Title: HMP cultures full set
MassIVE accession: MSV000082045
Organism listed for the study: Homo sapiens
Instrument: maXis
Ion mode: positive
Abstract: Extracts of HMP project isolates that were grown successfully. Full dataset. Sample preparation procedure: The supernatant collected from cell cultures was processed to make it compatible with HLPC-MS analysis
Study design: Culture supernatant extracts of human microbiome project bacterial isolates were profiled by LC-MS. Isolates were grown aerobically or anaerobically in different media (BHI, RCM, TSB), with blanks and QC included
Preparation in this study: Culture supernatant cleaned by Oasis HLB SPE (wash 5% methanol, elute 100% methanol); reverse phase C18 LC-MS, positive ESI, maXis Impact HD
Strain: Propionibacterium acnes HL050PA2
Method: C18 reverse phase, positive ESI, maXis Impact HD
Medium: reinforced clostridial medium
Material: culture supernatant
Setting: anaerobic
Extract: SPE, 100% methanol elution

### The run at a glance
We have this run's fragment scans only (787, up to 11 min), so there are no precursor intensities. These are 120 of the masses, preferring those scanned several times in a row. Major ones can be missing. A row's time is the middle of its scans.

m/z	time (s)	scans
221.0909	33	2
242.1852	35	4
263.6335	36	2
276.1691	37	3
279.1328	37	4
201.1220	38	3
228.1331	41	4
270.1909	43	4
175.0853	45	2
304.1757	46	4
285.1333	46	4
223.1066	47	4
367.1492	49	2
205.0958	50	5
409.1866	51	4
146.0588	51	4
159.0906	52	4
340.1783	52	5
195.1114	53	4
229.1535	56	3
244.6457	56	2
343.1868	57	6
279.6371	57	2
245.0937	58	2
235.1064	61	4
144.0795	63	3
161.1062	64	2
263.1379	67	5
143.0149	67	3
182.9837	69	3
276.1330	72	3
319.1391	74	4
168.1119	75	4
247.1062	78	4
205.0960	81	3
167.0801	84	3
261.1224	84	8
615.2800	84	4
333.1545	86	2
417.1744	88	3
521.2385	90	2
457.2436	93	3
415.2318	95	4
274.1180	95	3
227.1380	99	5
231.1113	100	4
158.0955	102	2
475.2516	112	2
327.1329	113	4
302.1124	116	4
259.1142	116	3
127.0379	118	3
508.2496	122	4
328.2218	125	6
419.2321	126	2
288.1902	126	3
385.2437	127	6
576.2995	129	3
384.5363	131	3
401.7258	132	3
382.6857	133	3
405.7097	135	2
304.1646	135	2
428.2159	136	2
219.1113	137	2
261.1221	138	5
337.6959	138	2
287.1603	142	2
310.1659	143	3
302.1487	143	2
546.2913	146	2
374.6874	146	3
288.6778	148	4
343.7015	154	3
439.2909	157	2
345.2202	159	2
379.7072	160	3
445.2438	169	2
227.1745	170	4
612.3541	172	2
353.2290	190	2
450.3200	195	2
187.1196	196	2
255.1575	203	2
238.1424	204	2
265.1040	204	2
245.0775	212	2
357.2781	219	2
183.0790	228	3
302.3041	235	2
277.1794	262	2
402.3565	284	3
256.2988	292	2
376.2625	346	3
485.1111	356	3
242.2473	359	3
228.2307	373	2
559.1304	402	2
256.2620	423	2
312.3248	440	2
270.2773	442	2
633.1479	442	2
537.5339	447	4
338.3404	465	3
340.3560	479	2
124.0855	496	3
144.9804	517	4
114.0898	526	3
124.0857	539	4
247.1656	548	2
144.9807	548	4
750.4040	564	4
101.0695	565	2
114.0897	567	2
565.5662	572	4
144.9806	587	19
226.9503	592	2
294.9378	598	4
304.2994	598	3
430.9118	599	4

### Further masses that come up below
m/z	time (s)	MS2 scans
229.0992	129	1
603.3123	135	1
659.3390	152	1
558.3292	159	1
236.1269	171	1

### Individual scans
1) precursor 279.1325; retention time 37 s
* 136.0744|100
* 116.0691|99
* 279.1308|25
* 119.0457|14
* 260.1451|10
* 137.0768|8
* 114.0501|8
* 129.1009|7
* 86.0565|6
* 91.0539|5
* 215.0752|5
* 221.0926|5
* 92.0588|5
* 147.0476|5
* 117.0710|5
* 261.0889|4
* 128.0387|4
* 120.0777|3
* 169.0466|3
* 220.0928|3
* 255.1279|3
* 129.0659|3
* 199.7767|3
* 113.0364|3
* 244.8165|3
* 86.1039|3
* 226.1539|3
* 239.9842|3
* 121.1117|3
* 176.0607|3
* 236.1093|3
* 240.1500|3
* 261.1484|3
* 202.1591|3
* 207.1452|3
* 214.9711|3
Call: [M+H]+ of C14H18N2O4. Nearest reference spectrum tyrosyl-proline, NC(Cc1ccc(O)cc1)C(=O)N1CCCC1C(=O)O; the fit is partial, so an isomer is as likely. Belongs to Carboxylic acids and derivatives.
Annotated peaks: m/z 91.0539 C7H7+; m/z 116.0691 C5H10NO2+; m/z 119.0457 C3H7N2O3+; m/z 136.0744 C8H10NO+; m/z 279.1308 C14H19N2O4+ precursor

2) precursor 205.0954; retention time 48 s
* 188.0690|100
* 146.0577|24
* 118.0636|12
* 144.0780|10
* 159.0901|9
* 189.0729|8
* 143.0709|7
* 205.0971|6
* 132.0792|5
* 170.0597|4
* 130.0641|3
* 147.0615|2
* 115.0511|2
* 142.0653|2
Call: Level 2: Tryptophan | C11H12N2O2 | [M+H]+ | NC(Cc1c[nH]c2ccccc12)C(=O)O Alternative with the same formula: O=C(O)CNCc1c[nH]c2ccccc12.
Annotated peaks: m/z 115.0511 C4H7N2O2+; m/z 118.0636 C8H8N+; m/z 130.0641 C9H8N+; m/z 132.0792 C9H10N+; m/z 142.0653 C10H8N+; m/z 159.0901 C10H11N2+; m/z 170.0597 C11H8NO+; m/z 188.0690 C11H10NO2+; m/z 205.0971 C11H13N2O2+ precursor

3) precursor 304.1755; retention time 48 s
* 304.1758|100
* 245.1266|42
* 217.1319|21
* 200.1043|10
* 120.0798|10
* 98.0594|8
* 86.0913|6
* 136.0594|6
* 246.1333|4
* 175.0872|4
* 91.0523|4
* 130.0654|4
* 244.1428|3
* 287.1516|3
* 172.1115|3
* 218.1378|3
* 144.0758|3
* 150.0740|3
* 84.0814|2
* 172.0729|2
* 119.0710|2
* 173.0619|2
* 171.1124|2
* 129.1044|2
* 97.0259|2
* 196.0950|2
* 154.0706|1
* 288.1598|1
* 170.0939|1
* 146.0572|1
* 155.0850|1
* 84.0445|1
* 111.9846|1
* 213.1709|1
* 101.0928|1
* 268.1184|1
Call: [M+H]+ of C15H21N5O2; probably N=C(N)NCCCC1NC(=O)C(Cc2ccccc2)NC1=O or a near isomer. (p = 0.76). Class: Carboxylic acids and derivatives.
Annotated peaks: m/z 84.0814 C5H10N+; m/z 98.0594 C5H8NO+; m/z 120.0798 C8H10N+; m/z 130.0654 C9H8N+; m/z 144.0758 C5H10N3O2+; m/z 172.1115 C12H14N+; m/z 175.0872 C10H11N2O+; m/z 200.1043 C11H12N4+•; m/z 217.1319 C13H17N2O+; m/z 244.1428 C14H18N3O+; m/z 245.1266 C14H17N2O2+; m/z 246.1333 C12H16N5O+; m/z 287.1516 C15H19N4O2+; m/z 304.1758 C15H22N5O2+ precursor

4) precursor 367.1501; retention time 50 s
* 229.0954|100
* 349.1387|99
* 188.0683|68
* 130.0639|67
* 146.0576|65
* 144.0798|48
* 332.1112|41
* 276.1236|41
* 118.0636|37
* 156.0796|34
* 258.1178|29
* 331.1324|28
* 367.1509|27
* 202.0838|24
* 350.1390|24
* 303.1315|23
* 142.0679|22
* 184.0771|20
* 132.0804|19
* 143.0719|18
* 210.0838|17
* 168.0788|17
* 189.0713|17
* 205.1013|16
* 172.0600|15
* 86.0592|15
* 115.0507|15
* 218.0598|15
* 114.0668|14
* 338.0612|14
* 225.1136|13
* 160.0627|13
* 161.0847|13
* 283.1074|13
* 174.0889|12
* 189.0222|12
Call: [M+H]+ of C17H22N2O7; probably 1-beta-D-Glucopyranosyl-L-tryptophan, NC(Cc1cn(C2OC(CO)C(O)C(O)C2O)c2ccccc12)C(=O)O or a near isomer. (p = 0.81).
Annotated peaks: m/z 86.0592 C4H8NO+; m/z 115.0507 C4H7N2O2+; m/z 118.0636 C8H8N+; m/z 130.0639 C9H8N+; m/z 132.0804 C9H10N+; m/z 143.0719 C10H9N+•; m/z 144.0798 C10H10N+; m/z 156.0796 C11H10N+; m/z 160.0627 C9H8N2O+•; m/z 168.0788 C9H12O3+•; m/z 172.0600 C7H10NO4+; m/z 205.1013 C16H13+; m/z 218.0598 C15H8NO+; m/z 225.1136 C15H15NO+•; m/z 229.0954 C13H13N2O2+; m/z 276.1236 C15H18NO4+; m/z 283.1074 C16H15N2O3+; m/z 303.1315 C16H19N2O4+; m/z 332.1112 C17H18NO6+; m/z 349.1387 C17H21N2O6+; m/z 367.1509 C17H23N2O7+ precursor

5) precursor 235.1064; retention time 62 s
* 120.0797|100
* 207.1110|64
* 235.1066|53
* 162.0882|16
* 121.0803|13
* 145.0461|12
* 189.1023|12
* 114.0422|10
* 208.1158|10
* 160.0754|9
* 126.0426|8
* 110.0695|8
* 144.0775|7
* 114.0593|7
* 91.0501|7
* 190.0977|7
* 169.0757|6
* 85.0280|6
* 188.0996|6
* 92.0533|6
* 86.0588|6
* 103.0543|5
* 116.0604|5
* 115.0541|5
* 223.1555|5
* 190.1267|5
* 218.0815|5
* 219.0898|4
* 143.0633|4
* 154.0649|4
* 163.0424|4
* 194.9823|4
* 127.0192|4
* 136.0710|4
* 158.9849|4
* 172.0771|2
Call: [M+H]+ of C12H14N2O3; probably CYCLO(-PHE-SER), O=C1NC(Cc2ccccc2)C(=O)NC1CO or a near isomer. (p = 0.70).
Annotated peaks: m/z 85.0280 C4H5O2+; m/z 86.0588 C4H8NO+; m/z 91.0501 C2H7N2O2+; m/z 103.0543 C8H7+; m/z 115.0541 C9H7+; m/z 120.0797 C8H10N+; m/z 154.0649 C11H8N+; m/z 160.0754 C10H10NO+; m/z 169.0757 C11H9N2+; m/z 189.1023 C11H13N2O+; m/z 207.1110 C11H15N2O2+; m/z 218.0815 C12H12NO3+; m/z 235.1066 C12H15N2O3+ precursor

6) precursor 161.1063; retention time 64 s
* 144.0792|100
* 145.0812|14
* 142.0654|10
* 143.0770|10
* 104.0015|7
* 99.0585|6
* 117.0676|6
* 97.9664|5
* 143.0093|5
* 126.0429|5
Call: Tentatively Tryptamine, NCCc1c[nH]c2ccccc12 (C10H12N2, [M+H]+). A better scan would help confirm this. (p = 0.62).
Candidates for C10H12N2 [M+H]+, with the chance of each: 0.62 Tryptamine, NCCc1c[nH]c2ccccc12; 0.38 other
Annotated peaks: m/z 144.0792 C10H10N+

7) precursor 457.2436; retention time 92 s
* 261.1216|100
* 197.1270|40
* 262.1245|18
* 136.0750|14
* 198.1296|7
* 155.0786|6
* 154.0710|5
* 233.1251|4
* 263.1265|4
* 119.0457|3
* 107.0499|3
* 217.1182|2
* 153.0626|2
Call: [M+H]+ of C24H32N4O5; a weak lead is Mabetailiamide, CC(C)C1NC(=O)C2CCCN2C(=O)C(Cc2ccc(O)cc2)NC(=O)C2CCCN2C1=O or something close to it. (p = 0.59).
Annotated peaks: m/z 136.0750 C8H10NO+; m/z 154.0710 C4H12NO5+; m/z 197.1270 C10H17N2O2+; m/z 261.1216 C14H17N2O3+

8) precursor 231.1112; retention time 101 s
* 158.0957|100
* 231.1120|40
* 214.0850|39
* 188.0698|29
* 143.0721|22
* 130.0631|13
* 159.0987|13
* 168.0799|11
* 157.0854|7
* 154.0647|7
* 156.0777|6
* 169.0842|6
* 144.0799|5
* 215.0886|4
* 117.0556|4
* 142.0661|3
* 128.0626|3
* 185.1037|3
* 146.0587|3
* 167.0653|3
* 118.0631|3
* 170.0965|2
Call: Neutral formula C13H14N2O2 ([M+H]+); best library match Tetrahydroharman-3-carboxylic acid, SMILES C1c2c([nH]c3ccccc23)C(C)NC1C(=O)O. Regioisomers cannot be ruled out by MS2. Belongs to Harmala alkaloids.
Annotated peaks: m/z 143.0721 C10H9N+•; m/z 144.0799 C10H10N+; m/z 146.0587 C9H8NO+; m/z 154.0647 C11H8N+; m/z 158.0957 C11H12N+; m/z 168.0799 C12H10N+; m/z 170.0965 C12H12N+; m/z 188.0698 C11H10NO2+; m/z 214.0850 C13H12NO2+; m/z 231.1120 C13H15N2O2+ precursor

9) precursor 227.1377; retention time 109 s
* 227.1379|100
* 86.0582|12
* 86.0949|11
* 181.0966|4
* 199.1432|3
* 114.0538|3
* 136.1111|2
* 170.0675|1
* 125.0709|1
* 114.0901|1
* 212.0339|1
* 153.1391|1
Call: cyclo(L-Leu-L-4-Hyp), C11H18N2O3, [M+H]+, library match (level 2). SMILES CC(C)CC1NC(=O)C2CC(O)CN2C1=O Isomers are not excluded. Class: Organic acids and derivatives > Carboxylic acids and derivatives.
Annotated peaks: m/z 86.0949 C5H12N+; m/z 114.0538 C5H8NO2+; m/z 114.0901 C6H12NO+; m/z 136.1111 C9H14N+; m/z 153.1391 C9H17N2+; m/z 199.1432 C10H19N2O2+; m/z 227.1379 C11H19N2O3+ precursor

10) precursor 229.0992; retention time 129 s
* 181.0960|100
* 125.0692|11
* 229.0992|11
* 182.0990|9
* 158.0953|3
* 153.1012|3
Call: [M+H]+ of C10H16N2O2S; a weak lead is cyclo(methionylpropyl), CSCCC1NC(=O)C2CCCN2C1=O or something close to it. (p = 0.60).
Annotated peaks: m/z 181.0960 C9H13N2O2+; m/z 229.0992 C10H17N2O2S+ precursor

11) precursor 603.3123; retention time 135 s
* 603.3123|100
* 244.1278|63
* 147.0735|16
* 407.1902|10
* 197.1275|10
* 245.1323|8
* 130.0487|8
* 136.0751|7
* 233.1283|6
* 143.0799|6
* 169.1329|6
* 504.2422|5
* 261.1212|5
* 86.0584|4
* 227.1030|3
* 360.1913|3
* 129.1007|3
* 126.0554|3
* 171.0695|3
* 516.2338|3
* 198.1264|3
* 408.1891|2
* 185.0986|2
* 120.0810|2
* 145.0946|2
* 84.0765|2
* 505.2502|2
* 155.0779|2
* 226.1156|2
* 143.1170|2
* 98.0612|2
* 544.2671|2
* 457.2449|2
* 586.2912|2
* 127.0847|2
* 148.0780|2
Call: [M+H]+ of C29H42N6O8; probably CC(C)C(N)C(=O)N1CCCC1C(=O)NC(Cc1ccc(O)cc1)C(=O)N1CCCC1C(=O)NC(CCC(N)=O)C(=O)O or a near isomer. (p = 0.75). Class: Polypeptides.
Annotated peaks: m/z 126.0554 C6H8NO2+; m/z 130.0487 C5H8NO3+; m/z 136.0751 C8H10NO+; m/z 169.1329 C9H17N2O+; m/z 197.1275 C10H17N2O2+; m/z 198.1264 C14H16N+; m/z 233.1283 C13H17N2O2+; m/z 244.1278 C10H18N3O4+; m/z 360.1913 C19H26N3O4+; m/z 504.2422 C24H34N5O7+; m/z 516.2338 C26H34N3O8+; m/z 603.3123 C29H43N6O8+ precursor

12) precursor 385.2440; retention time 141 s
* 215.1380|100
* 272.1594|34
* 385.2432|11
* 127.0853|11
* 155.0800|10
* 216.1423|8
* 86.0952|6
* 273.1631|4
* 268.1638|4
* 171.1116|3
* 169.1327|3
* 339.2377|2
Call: C18H33N4O5+; most likely C18H32N4O5 as [M+H]+. No structure assigned. (p = 0.99). Class: Polypeptides.
Candidates for C18H32N4O5 [M+H]+, with the chance of each: 0.11 CCC(C)C(N)C(=O)NCC(=O)N1CCCC1C(=O)NC(C(=O)O)C(C)C (in silico); 0.11 CC(C)CC(N)C(=O)NCC(=O)N1CCCC1C(=O)NC(C(=O)O)C(C)C (in silico); 0.78 other
Annotated peaks: m/z 86.0952 C5H12N+; m/z 127.0853 C6H11N2O+; m/z 155.0800 C7H11N2O2+; m/z 215.1380 C10H19N2O3+; m/z 272.1594 C12H22N3O4+; m/z 385.2432 C18H33N4O5+ precursor

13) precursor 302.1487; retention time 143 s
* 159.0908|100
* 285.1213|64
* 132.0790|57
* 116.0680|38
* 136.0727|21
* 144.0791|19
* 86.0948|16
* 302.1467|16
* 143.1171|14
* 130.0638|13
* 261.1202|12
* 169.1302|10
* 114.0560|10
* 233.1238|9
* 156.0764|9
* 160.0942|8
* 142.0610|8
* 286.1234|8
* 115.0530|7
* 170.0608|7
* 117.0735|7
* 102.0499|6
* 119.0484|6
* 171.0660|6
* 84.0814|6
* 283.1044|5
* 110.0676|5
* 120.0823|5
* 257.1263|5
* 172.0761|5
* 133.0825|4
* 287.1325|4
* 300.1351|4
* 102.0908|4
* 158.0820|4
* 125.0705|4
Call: [M+H]+ of C16H19N3O3; probably trp-pro, NC(Cc1c[nH]c2ccccc12)C(=O)N1CCCC1C(=O)O or a near isomer. (p = 0.86). Class: Carboxylic acids and derivatives. A better scan would help confirm this.
Annotated peaks: m/z 84.0814 C5H10N+; m/z 102.0908 C5H12NO+; m/z 115.0530 C9H7+; m/z 119.0484 C8H7O+; m/z 125.0705 C6H9N2O+; m/z 130.0638 C9H8N+; m/z 142.0610 C5H8N3O2+; m/z 143.1171 C7H15N2O+; m/z 156.0764 C6H10N3O2+; m/z 158.0820 C7H12NO3+; m/z 159.0908 C10H11N2+; m/z 170.0608 C11H8NO+; m/z 172.0761 C11H10NO+; m/z 257.1263 C15H17N2O2+; m/z 285.1213 C16H17N2O3+; m/z 302.1467 C16H20N3O3+ precursor

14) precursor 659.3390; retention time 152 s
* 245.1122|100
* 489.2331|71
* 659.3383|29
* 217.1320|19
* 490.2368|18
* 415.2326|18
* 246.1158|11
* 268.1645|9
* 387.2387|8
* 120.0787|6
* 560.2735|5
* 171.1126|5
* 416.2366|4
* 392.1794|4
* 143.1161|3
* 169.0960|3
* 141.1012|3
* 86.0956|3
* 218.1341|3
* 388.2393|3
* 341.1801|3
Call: [M+H]+ of C32H46N6O9; probably CC(NC(=O)C(N)C(C)C)C(=O)N1CCCC1C(=O)NC(Cc1ccccc1)C(=O)N1CCCC1C(=O)NC(CCC(=O)O)C(=O)O or a near isomer. (p = 0.79). Class: Carboxylic acids and derivatives.
Annotated peaks: m/z 171.1126 C8H15N2O2+; m/z 217.1320 C13H17N2O+; m/z 268.1645 C13H22N3O3+; m/z 489.2331 C24H33N4O7+; m/z 659.3383 C32H47N6O9+ precursor

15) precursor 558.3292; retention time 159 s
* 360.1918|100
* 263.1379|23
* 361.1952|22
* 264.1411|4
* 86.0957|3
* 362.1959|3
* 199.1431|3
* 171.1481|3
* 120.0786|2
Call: [M+H]+ of C29H43N5O6; probably CC(C)C(N)C(=O)NC(C(=O)N1CCCC1C(=O)N1CCCC1C(=O)NC(Cc1ccccc1)C(=O)O)C(C)C or a near isomer. (p = 0.78). Class: Polypeptides.
Annotated peaks: m/z 263.1379 C14H19N2O3+; m/z 360.1918 C19H26N3O4+

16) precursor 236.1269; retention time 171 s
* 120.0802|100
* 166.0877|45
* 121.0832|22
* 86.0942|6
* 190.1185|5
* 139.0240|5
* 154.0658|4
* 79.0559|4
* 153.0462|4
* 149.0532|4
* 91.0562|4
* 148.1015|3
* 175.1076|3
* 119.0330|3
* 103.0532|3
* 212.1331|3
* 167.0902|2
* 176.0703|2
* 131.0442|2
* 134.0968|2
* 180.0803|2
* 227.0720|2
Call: Putatively Phe-C4:0 (C13H17NO3, [M+H]+): CCCC(=O)NC(Cc1ccccc1)C(=O)O.
Annotated peaks: m/z 103.0532 C8H7+; m/z 120.0802 C8H10N+ phenylalanine immonium

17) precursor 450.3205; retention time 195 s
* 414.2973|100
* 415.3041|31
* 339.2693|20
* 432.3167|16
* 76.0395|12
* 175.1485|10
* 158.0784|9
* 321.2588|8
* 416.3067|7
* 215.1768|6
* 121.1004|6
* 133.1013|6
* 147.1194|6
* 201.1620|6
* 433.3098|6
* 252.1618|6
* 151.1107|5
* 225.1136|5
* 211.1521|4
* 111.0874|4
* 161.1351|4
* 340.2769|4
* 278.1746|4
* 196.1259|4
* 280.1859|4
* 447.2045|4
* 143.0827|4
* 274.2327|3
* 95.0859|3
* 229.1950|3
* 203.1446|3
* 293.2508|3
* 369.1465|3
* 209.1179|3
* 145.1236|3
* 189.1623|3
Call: Formula C26H43NO5, ion [M+H]+. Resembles Glycoursodeoxycholic acid (CC(CCC(=O)NCC(=O)O)C1CCC2C3C(O)CC4CC(O)CCC4(C)C3CCC12C) but not peak for peak; possibly an isomer. The isomer Glycohyodeoxycholic acid (CC(CCC(=O)NCC(=O)O)C1CCC2C3CC(O)C4CC(O)CCC4(C)C3CCC12C) fits about as well.
Annotated peaks: m/z 121.1004 C9H13+; m/z 175.1485 C13H19+; m/z 189.1623 C14H21+; m/z 201.1620 C15H21+; m/z 229.1950 C17H25+; m/z 321.2588 C24H33+; m/z 339.2693 C24H35O+; m/z 414.2973 C26H40NO3+; m/z 415.3041 C26H41NO3+•

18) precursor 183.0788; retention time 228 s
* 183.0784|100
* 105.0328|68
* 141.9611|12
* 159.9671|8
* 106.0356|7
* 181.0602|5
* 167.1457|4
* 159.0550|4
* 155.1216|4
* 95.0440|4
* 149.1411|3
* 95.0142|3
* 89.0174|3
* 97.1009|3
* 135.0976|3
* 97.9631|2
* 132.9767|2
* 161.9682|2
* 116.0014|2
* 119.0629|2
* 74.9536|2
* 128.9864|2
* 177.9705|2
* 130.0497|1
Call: [M+H]+ of C13H10O, probably Benzophenone, O=C(c1ccccc1)c1ccccc1. A better scan would help confirm this. (p = 0.77).
Candidates for C13H10O [M+H]+, with the chance of each: 0.77 Benzophenone, O=C(c1ccccc1)c1ccccc1; 0.23 other
Annotated peaks: m/z 105.0328 C7H5O+ benzoyl; m/z 183.0784 C13H11O+ precursor

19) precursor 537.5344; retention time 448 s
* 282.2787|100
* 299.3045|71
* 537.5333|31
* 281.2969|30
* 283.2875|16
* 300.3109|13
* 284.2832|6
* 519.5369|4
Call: [M+H]+ of C34H68N2O2; a weak lead is N-[2-(hexadecanoylamino)ethyl]hexadecanamide, CCCCCCCCCCCCCCCC(=O)NCCNC(=O)CCCCCCCCCCCCCCC or something close to it. (p = 0.67). Class: Fatty Acyls.
Annotated peaks: m/z 282.2787 C18H36NO+; m/z 299.3045 C18H39N2O+; m/z 537.5333 C34H69N2O2+ precursor

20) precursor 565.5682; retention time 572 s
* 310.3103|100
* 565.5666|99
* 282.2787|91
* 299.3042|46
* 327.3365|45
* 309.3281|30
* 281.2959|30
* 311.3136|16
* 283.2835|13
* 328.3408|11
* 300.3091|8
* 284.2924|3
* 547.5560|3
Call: [M+H]+ of C36H72N2O2; probably N-[2-(hexadecanoylamino)ethyl]octadecanamide, CCCCCCCCCCCCCCCCCC(=O)NCCNC(=O)CCCCCCCCCCCCCCC or a near isomer. (p = 0.73).
Annotated peaks: m/z 281.2959 C18H37N2+; m/z 282.2787 C18H36NO+; m/z 299.3042 C18H39N2O+; m/z 310.3103 C20H40NO+; m/z 327.3365 C20H43N2O+; m/z 565.5666 C36H73N2O2+ precursor

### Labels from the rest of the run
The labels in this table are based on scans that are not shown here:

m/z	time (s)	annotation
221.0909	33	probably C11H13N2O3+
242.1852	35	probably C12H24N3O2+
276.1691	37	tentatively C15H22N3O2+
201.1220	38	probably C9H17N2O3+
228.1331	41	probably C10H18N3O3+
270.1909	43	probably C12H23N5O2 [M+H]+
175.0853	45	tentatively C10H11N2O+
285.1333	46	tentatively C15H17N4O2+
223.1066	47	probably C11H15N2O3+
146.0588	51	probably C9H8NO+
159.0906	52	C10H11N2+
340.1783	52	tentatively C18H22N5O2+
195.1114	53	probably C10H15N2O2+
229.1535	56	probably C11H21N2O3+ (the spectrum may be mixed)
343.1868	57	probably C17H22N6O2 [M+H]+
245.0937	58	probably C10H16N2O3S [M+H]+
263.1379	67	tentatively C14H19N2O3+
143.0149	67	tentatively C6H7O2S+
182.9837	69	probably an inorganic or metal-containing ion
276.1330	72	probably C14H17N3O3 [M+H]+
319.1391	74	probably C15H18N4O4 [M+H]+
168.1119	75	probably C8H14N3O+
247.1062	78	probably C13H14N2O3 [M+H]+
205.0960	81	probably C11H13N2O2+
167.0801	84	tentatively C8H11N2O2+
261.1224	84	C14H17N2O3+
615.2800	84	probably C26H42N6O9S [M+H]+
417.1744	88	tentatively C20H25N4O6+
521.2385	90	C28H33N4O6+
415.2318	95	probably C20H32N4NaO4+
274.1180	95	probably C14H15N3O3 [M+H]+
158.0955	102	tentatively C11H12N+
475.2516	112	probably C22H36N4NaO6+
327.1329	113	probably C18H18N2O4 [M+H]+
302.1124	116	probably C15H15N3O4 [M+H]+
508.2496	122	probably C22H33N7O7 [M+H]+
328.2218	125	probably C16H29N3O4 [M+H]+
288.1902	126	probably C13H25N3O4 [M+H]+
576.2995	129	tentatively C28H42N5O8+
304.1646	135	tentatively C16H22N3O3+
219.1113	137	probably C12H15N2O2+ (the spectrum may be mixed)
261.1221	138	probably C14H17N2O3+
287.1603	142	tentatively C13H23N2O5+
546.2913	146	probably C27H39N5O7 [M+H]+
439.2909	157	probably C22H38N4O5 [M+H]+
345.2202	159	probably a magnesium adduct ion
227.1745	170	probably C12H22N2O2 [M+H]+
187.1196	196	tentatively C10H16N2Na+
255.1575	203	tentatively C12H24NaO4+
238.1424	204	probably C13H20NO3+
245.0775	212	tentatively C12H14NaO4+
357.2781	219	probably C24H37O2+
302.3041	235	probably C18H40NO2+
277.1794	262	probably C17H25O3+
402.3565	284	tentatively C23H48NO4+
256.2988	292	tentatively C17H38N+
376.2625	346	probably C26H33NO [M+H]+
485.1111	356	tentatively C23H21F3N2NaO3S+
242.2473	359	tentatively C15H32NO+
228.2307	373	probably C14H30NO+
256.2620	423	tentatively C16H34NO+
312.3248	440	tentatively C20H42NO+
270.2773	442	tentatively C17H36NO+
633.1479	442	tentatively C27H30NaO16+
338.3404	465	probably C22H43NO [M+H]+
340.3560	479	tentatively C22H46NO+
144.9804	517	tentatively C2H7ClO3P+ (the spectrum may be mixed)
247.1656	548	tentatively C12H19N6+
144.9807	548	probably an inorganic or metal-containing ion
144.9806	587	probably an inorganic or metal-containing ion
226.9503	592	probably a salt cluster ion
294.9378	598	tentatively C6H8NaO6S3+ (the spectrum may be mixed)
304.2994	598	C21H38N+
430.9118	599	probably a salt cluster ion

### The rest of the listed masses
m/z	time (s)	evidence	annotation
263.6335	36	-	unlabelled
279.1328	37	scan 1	tentatively tyrosyl-proline or an isomer, C14H18N2O4 [M+H]+
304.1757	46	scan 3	likely N=C(N)NCCCC1NC(=O)C(Cc2ccccc2)NC1=O or an isomer, C15H21N5O2 [M+H]+
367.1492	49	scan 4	likely 1-beta-D-Glucopyranosyl-L-tryptophan or an isomer, C17H22N2O7 [M+H]+
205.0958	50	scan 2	putatively Tryptophan or an isomer, C11H12N2O2 [M+H]+
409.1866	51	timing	probably [2M+H]+ of the molecule that gives 205.0958 (putatively Tryptophan or an isomer)
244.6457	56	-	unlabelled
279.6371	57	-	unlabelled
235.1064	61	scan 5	likely CYCLO(-PHE-SER) or an isomer, C12H14N2O3 [M+H]+
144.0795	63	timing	probably [M+H-NH3]+ of the molecule that gives 161.1062 (tentatively Tryptamine)
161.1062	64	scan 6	tentatively Tryptamine, C10H12N2 [M+H]+
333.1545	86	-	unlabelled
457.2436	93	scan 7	tentatively Mabetailiamide or an isomer, C24H32N4O5 [M+H]+
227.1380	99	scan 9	putatively cyclo(L-Leu-L-4-Hyp) or an isomer, C11H18N2O3 [M+H]+
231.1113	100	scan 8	putatively Tetrahydroharman-3-carboxylic acid, C13H14N2O2 [M+H]+
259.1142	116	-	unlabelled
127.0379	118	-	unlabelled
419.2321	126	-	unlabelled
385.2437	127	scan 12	probably C18H32N4O5 [M+H]+
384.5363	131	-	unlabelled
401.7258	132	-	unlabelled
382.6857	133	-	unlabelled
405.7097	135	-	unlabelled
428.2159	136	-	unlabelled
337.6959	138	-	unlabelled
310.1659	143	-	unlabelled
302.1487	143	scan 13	likely trp-pro or an isomer, C16H19N3O3 [M+H]+
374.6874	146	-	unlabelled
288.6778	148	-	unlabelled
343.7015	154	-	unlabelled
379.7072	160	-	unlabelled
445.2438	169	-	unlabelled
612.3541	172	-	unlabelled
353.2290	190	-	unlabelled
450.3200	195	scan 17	tentatively Glycoursodeoxycholic acid or an isomer, C26H43NO5 [M+H]+
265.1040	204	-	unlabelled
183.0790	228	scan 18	likely Benzophenone, C13H10O [M+H]+, usually a lab contaminant
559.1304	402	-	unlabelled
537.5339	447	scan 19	tentatively N-[2-(hexadecanoylamino)ethyl]hexadecanamide or an isomer, C34H68N2O2 [M+H]+, usually a lab contaminant
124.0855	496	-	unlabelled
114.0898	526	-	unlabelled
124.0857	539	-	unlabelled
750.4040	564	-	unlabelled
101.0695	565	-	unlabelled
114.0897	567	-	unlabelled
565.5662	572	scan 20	likely N-[2-(hexadecanoylamino)ethyl]octadecanamide or an isomer, C36H72N2O2 [M+H]+, usually a lab contaminant
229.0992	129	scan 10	tentatively cyclo(methionylpropyl) or an isomer, C10H16N2O2S [M+H]+
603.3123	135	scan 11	likely CC(C)C(N)C(=O)N1CCCC1C(=O)NC(Cc1ccc(O)cc1)C(=O)N1CCCC1C(=O)NC(CCC(N)=O)C(=O)O or an isomer, C29H42N6O8 [M+H]+
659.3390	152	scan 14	likely CC(NC(=O)C(N)C(C)C)C(=O)N1CCCC1C(=O)NC(Cc1ccccc1)C(=O)N1CCCC1C(=O)NC(CCC(=O)O)C(=O)O or an isomer, C32H46N6O9 [M+H]+
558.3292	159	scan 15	likely CC(C)C(N)C(=O)NC(C(=O)N1CCCC1C(=O)N1CCCC1C(=O)NC(Cc1ccccc1)C(=O)O)C(C)C or an isomer, C29H43N5O6 [M+H]+
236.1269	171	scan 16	putatively Phe-C4:0, C13H17NO3 [M+H]+

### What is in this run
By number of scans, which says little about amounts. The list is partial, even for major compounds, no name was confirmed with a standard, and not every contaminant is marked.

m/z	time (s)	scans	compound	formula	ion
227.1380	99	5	putatively cyclo(L-Leu-L-4-Hyp) or an isomer	C11H18N2O3	[M+H]+
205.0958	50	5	putatively Tryptophan or an isomer	C11H12N2O2	[M+H]+
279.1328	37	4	tentatively tyrosyl-proline or an isomer	C14H18N2O4	[M+H]+
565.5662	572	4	likely N-[2-(hexadecanoylamino)ethyl]octadecanamide or an isomer, usually a lab contaminant	C36H72N2O2	[M+H]+
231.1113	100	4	putatively Tetrahydroharman-3-carboxylic acid	C13H14N2O2	[M+H]+
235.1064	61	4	likely CYCLO(-PHE-SER) or an isomer	C12H14N2O3	[M+H]+
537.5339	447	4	tentatively N-[2-(hexadecanoylamino)ethyl]hexadecanamide or an isomer, usually a lab contaminant	C34H68N2O2	[M+H]+
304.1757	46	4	likely N=C(N)NCCCC1NC(=O)C(Cc2ccccc2)NC1=O or an isomer	C15H21N5O2	[M+H]+
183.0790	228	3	likely Benzophenone, usually a lab contaminant	C13H10O	[M+H]+
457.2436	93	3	tentatively Mabetailiamide or an isomer	C24H32N4O5	[M+H]+
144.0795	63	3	tentatively Tryptamine	C10H12N2	probably [M+H-NH3]+
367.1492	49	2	likely 1-beta-D-Glucopyranosyl-L-tryptophan or an isomer	C17H22N2O7	[M+H]+
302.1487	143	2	likely trp-pro or an isomer	C16H19N3O3	[M+H]+
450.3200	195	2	tentatively Glycoursodeoxycholic acid or an isomer	C26H43NO5	[M+H]+
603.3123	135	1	likely CC(C)C(N)C(=O)N1CCCC1C(=O)NC(Cc1ccc(O)cc1)C(=O)N1CCCC1C(=O)NC(CCC(N)=O)C(=O)O or an isomer	C29H42N6O8	[M+H]+
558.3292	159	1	likely CC(C)C(N)C(=O)NC(C(=O)N1CCCC1C(=O)N1CCCC1C(=O)NC(Cc1ccccc1)C(=O)O)C(C)C or an isomer	C29H43N5O6	[M+H]+
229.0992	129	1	tentatively cyclo(methionylpropyl) or an isomer	C10H16N2O2S	[M+H]+
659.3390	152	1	likely CC(NC(=O)C(N)C(C)C)C(=O)N1CCCC1C(=O)NC(Cc1ccccc1)C(=O)N1CCCC1C(=O)NC(CCC(=O)O)C(=O)O or an isomer	C32H46N6O9	[M+H]+
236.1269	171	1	putatively Phe-C4:0	C13H17NO3	[M+H]+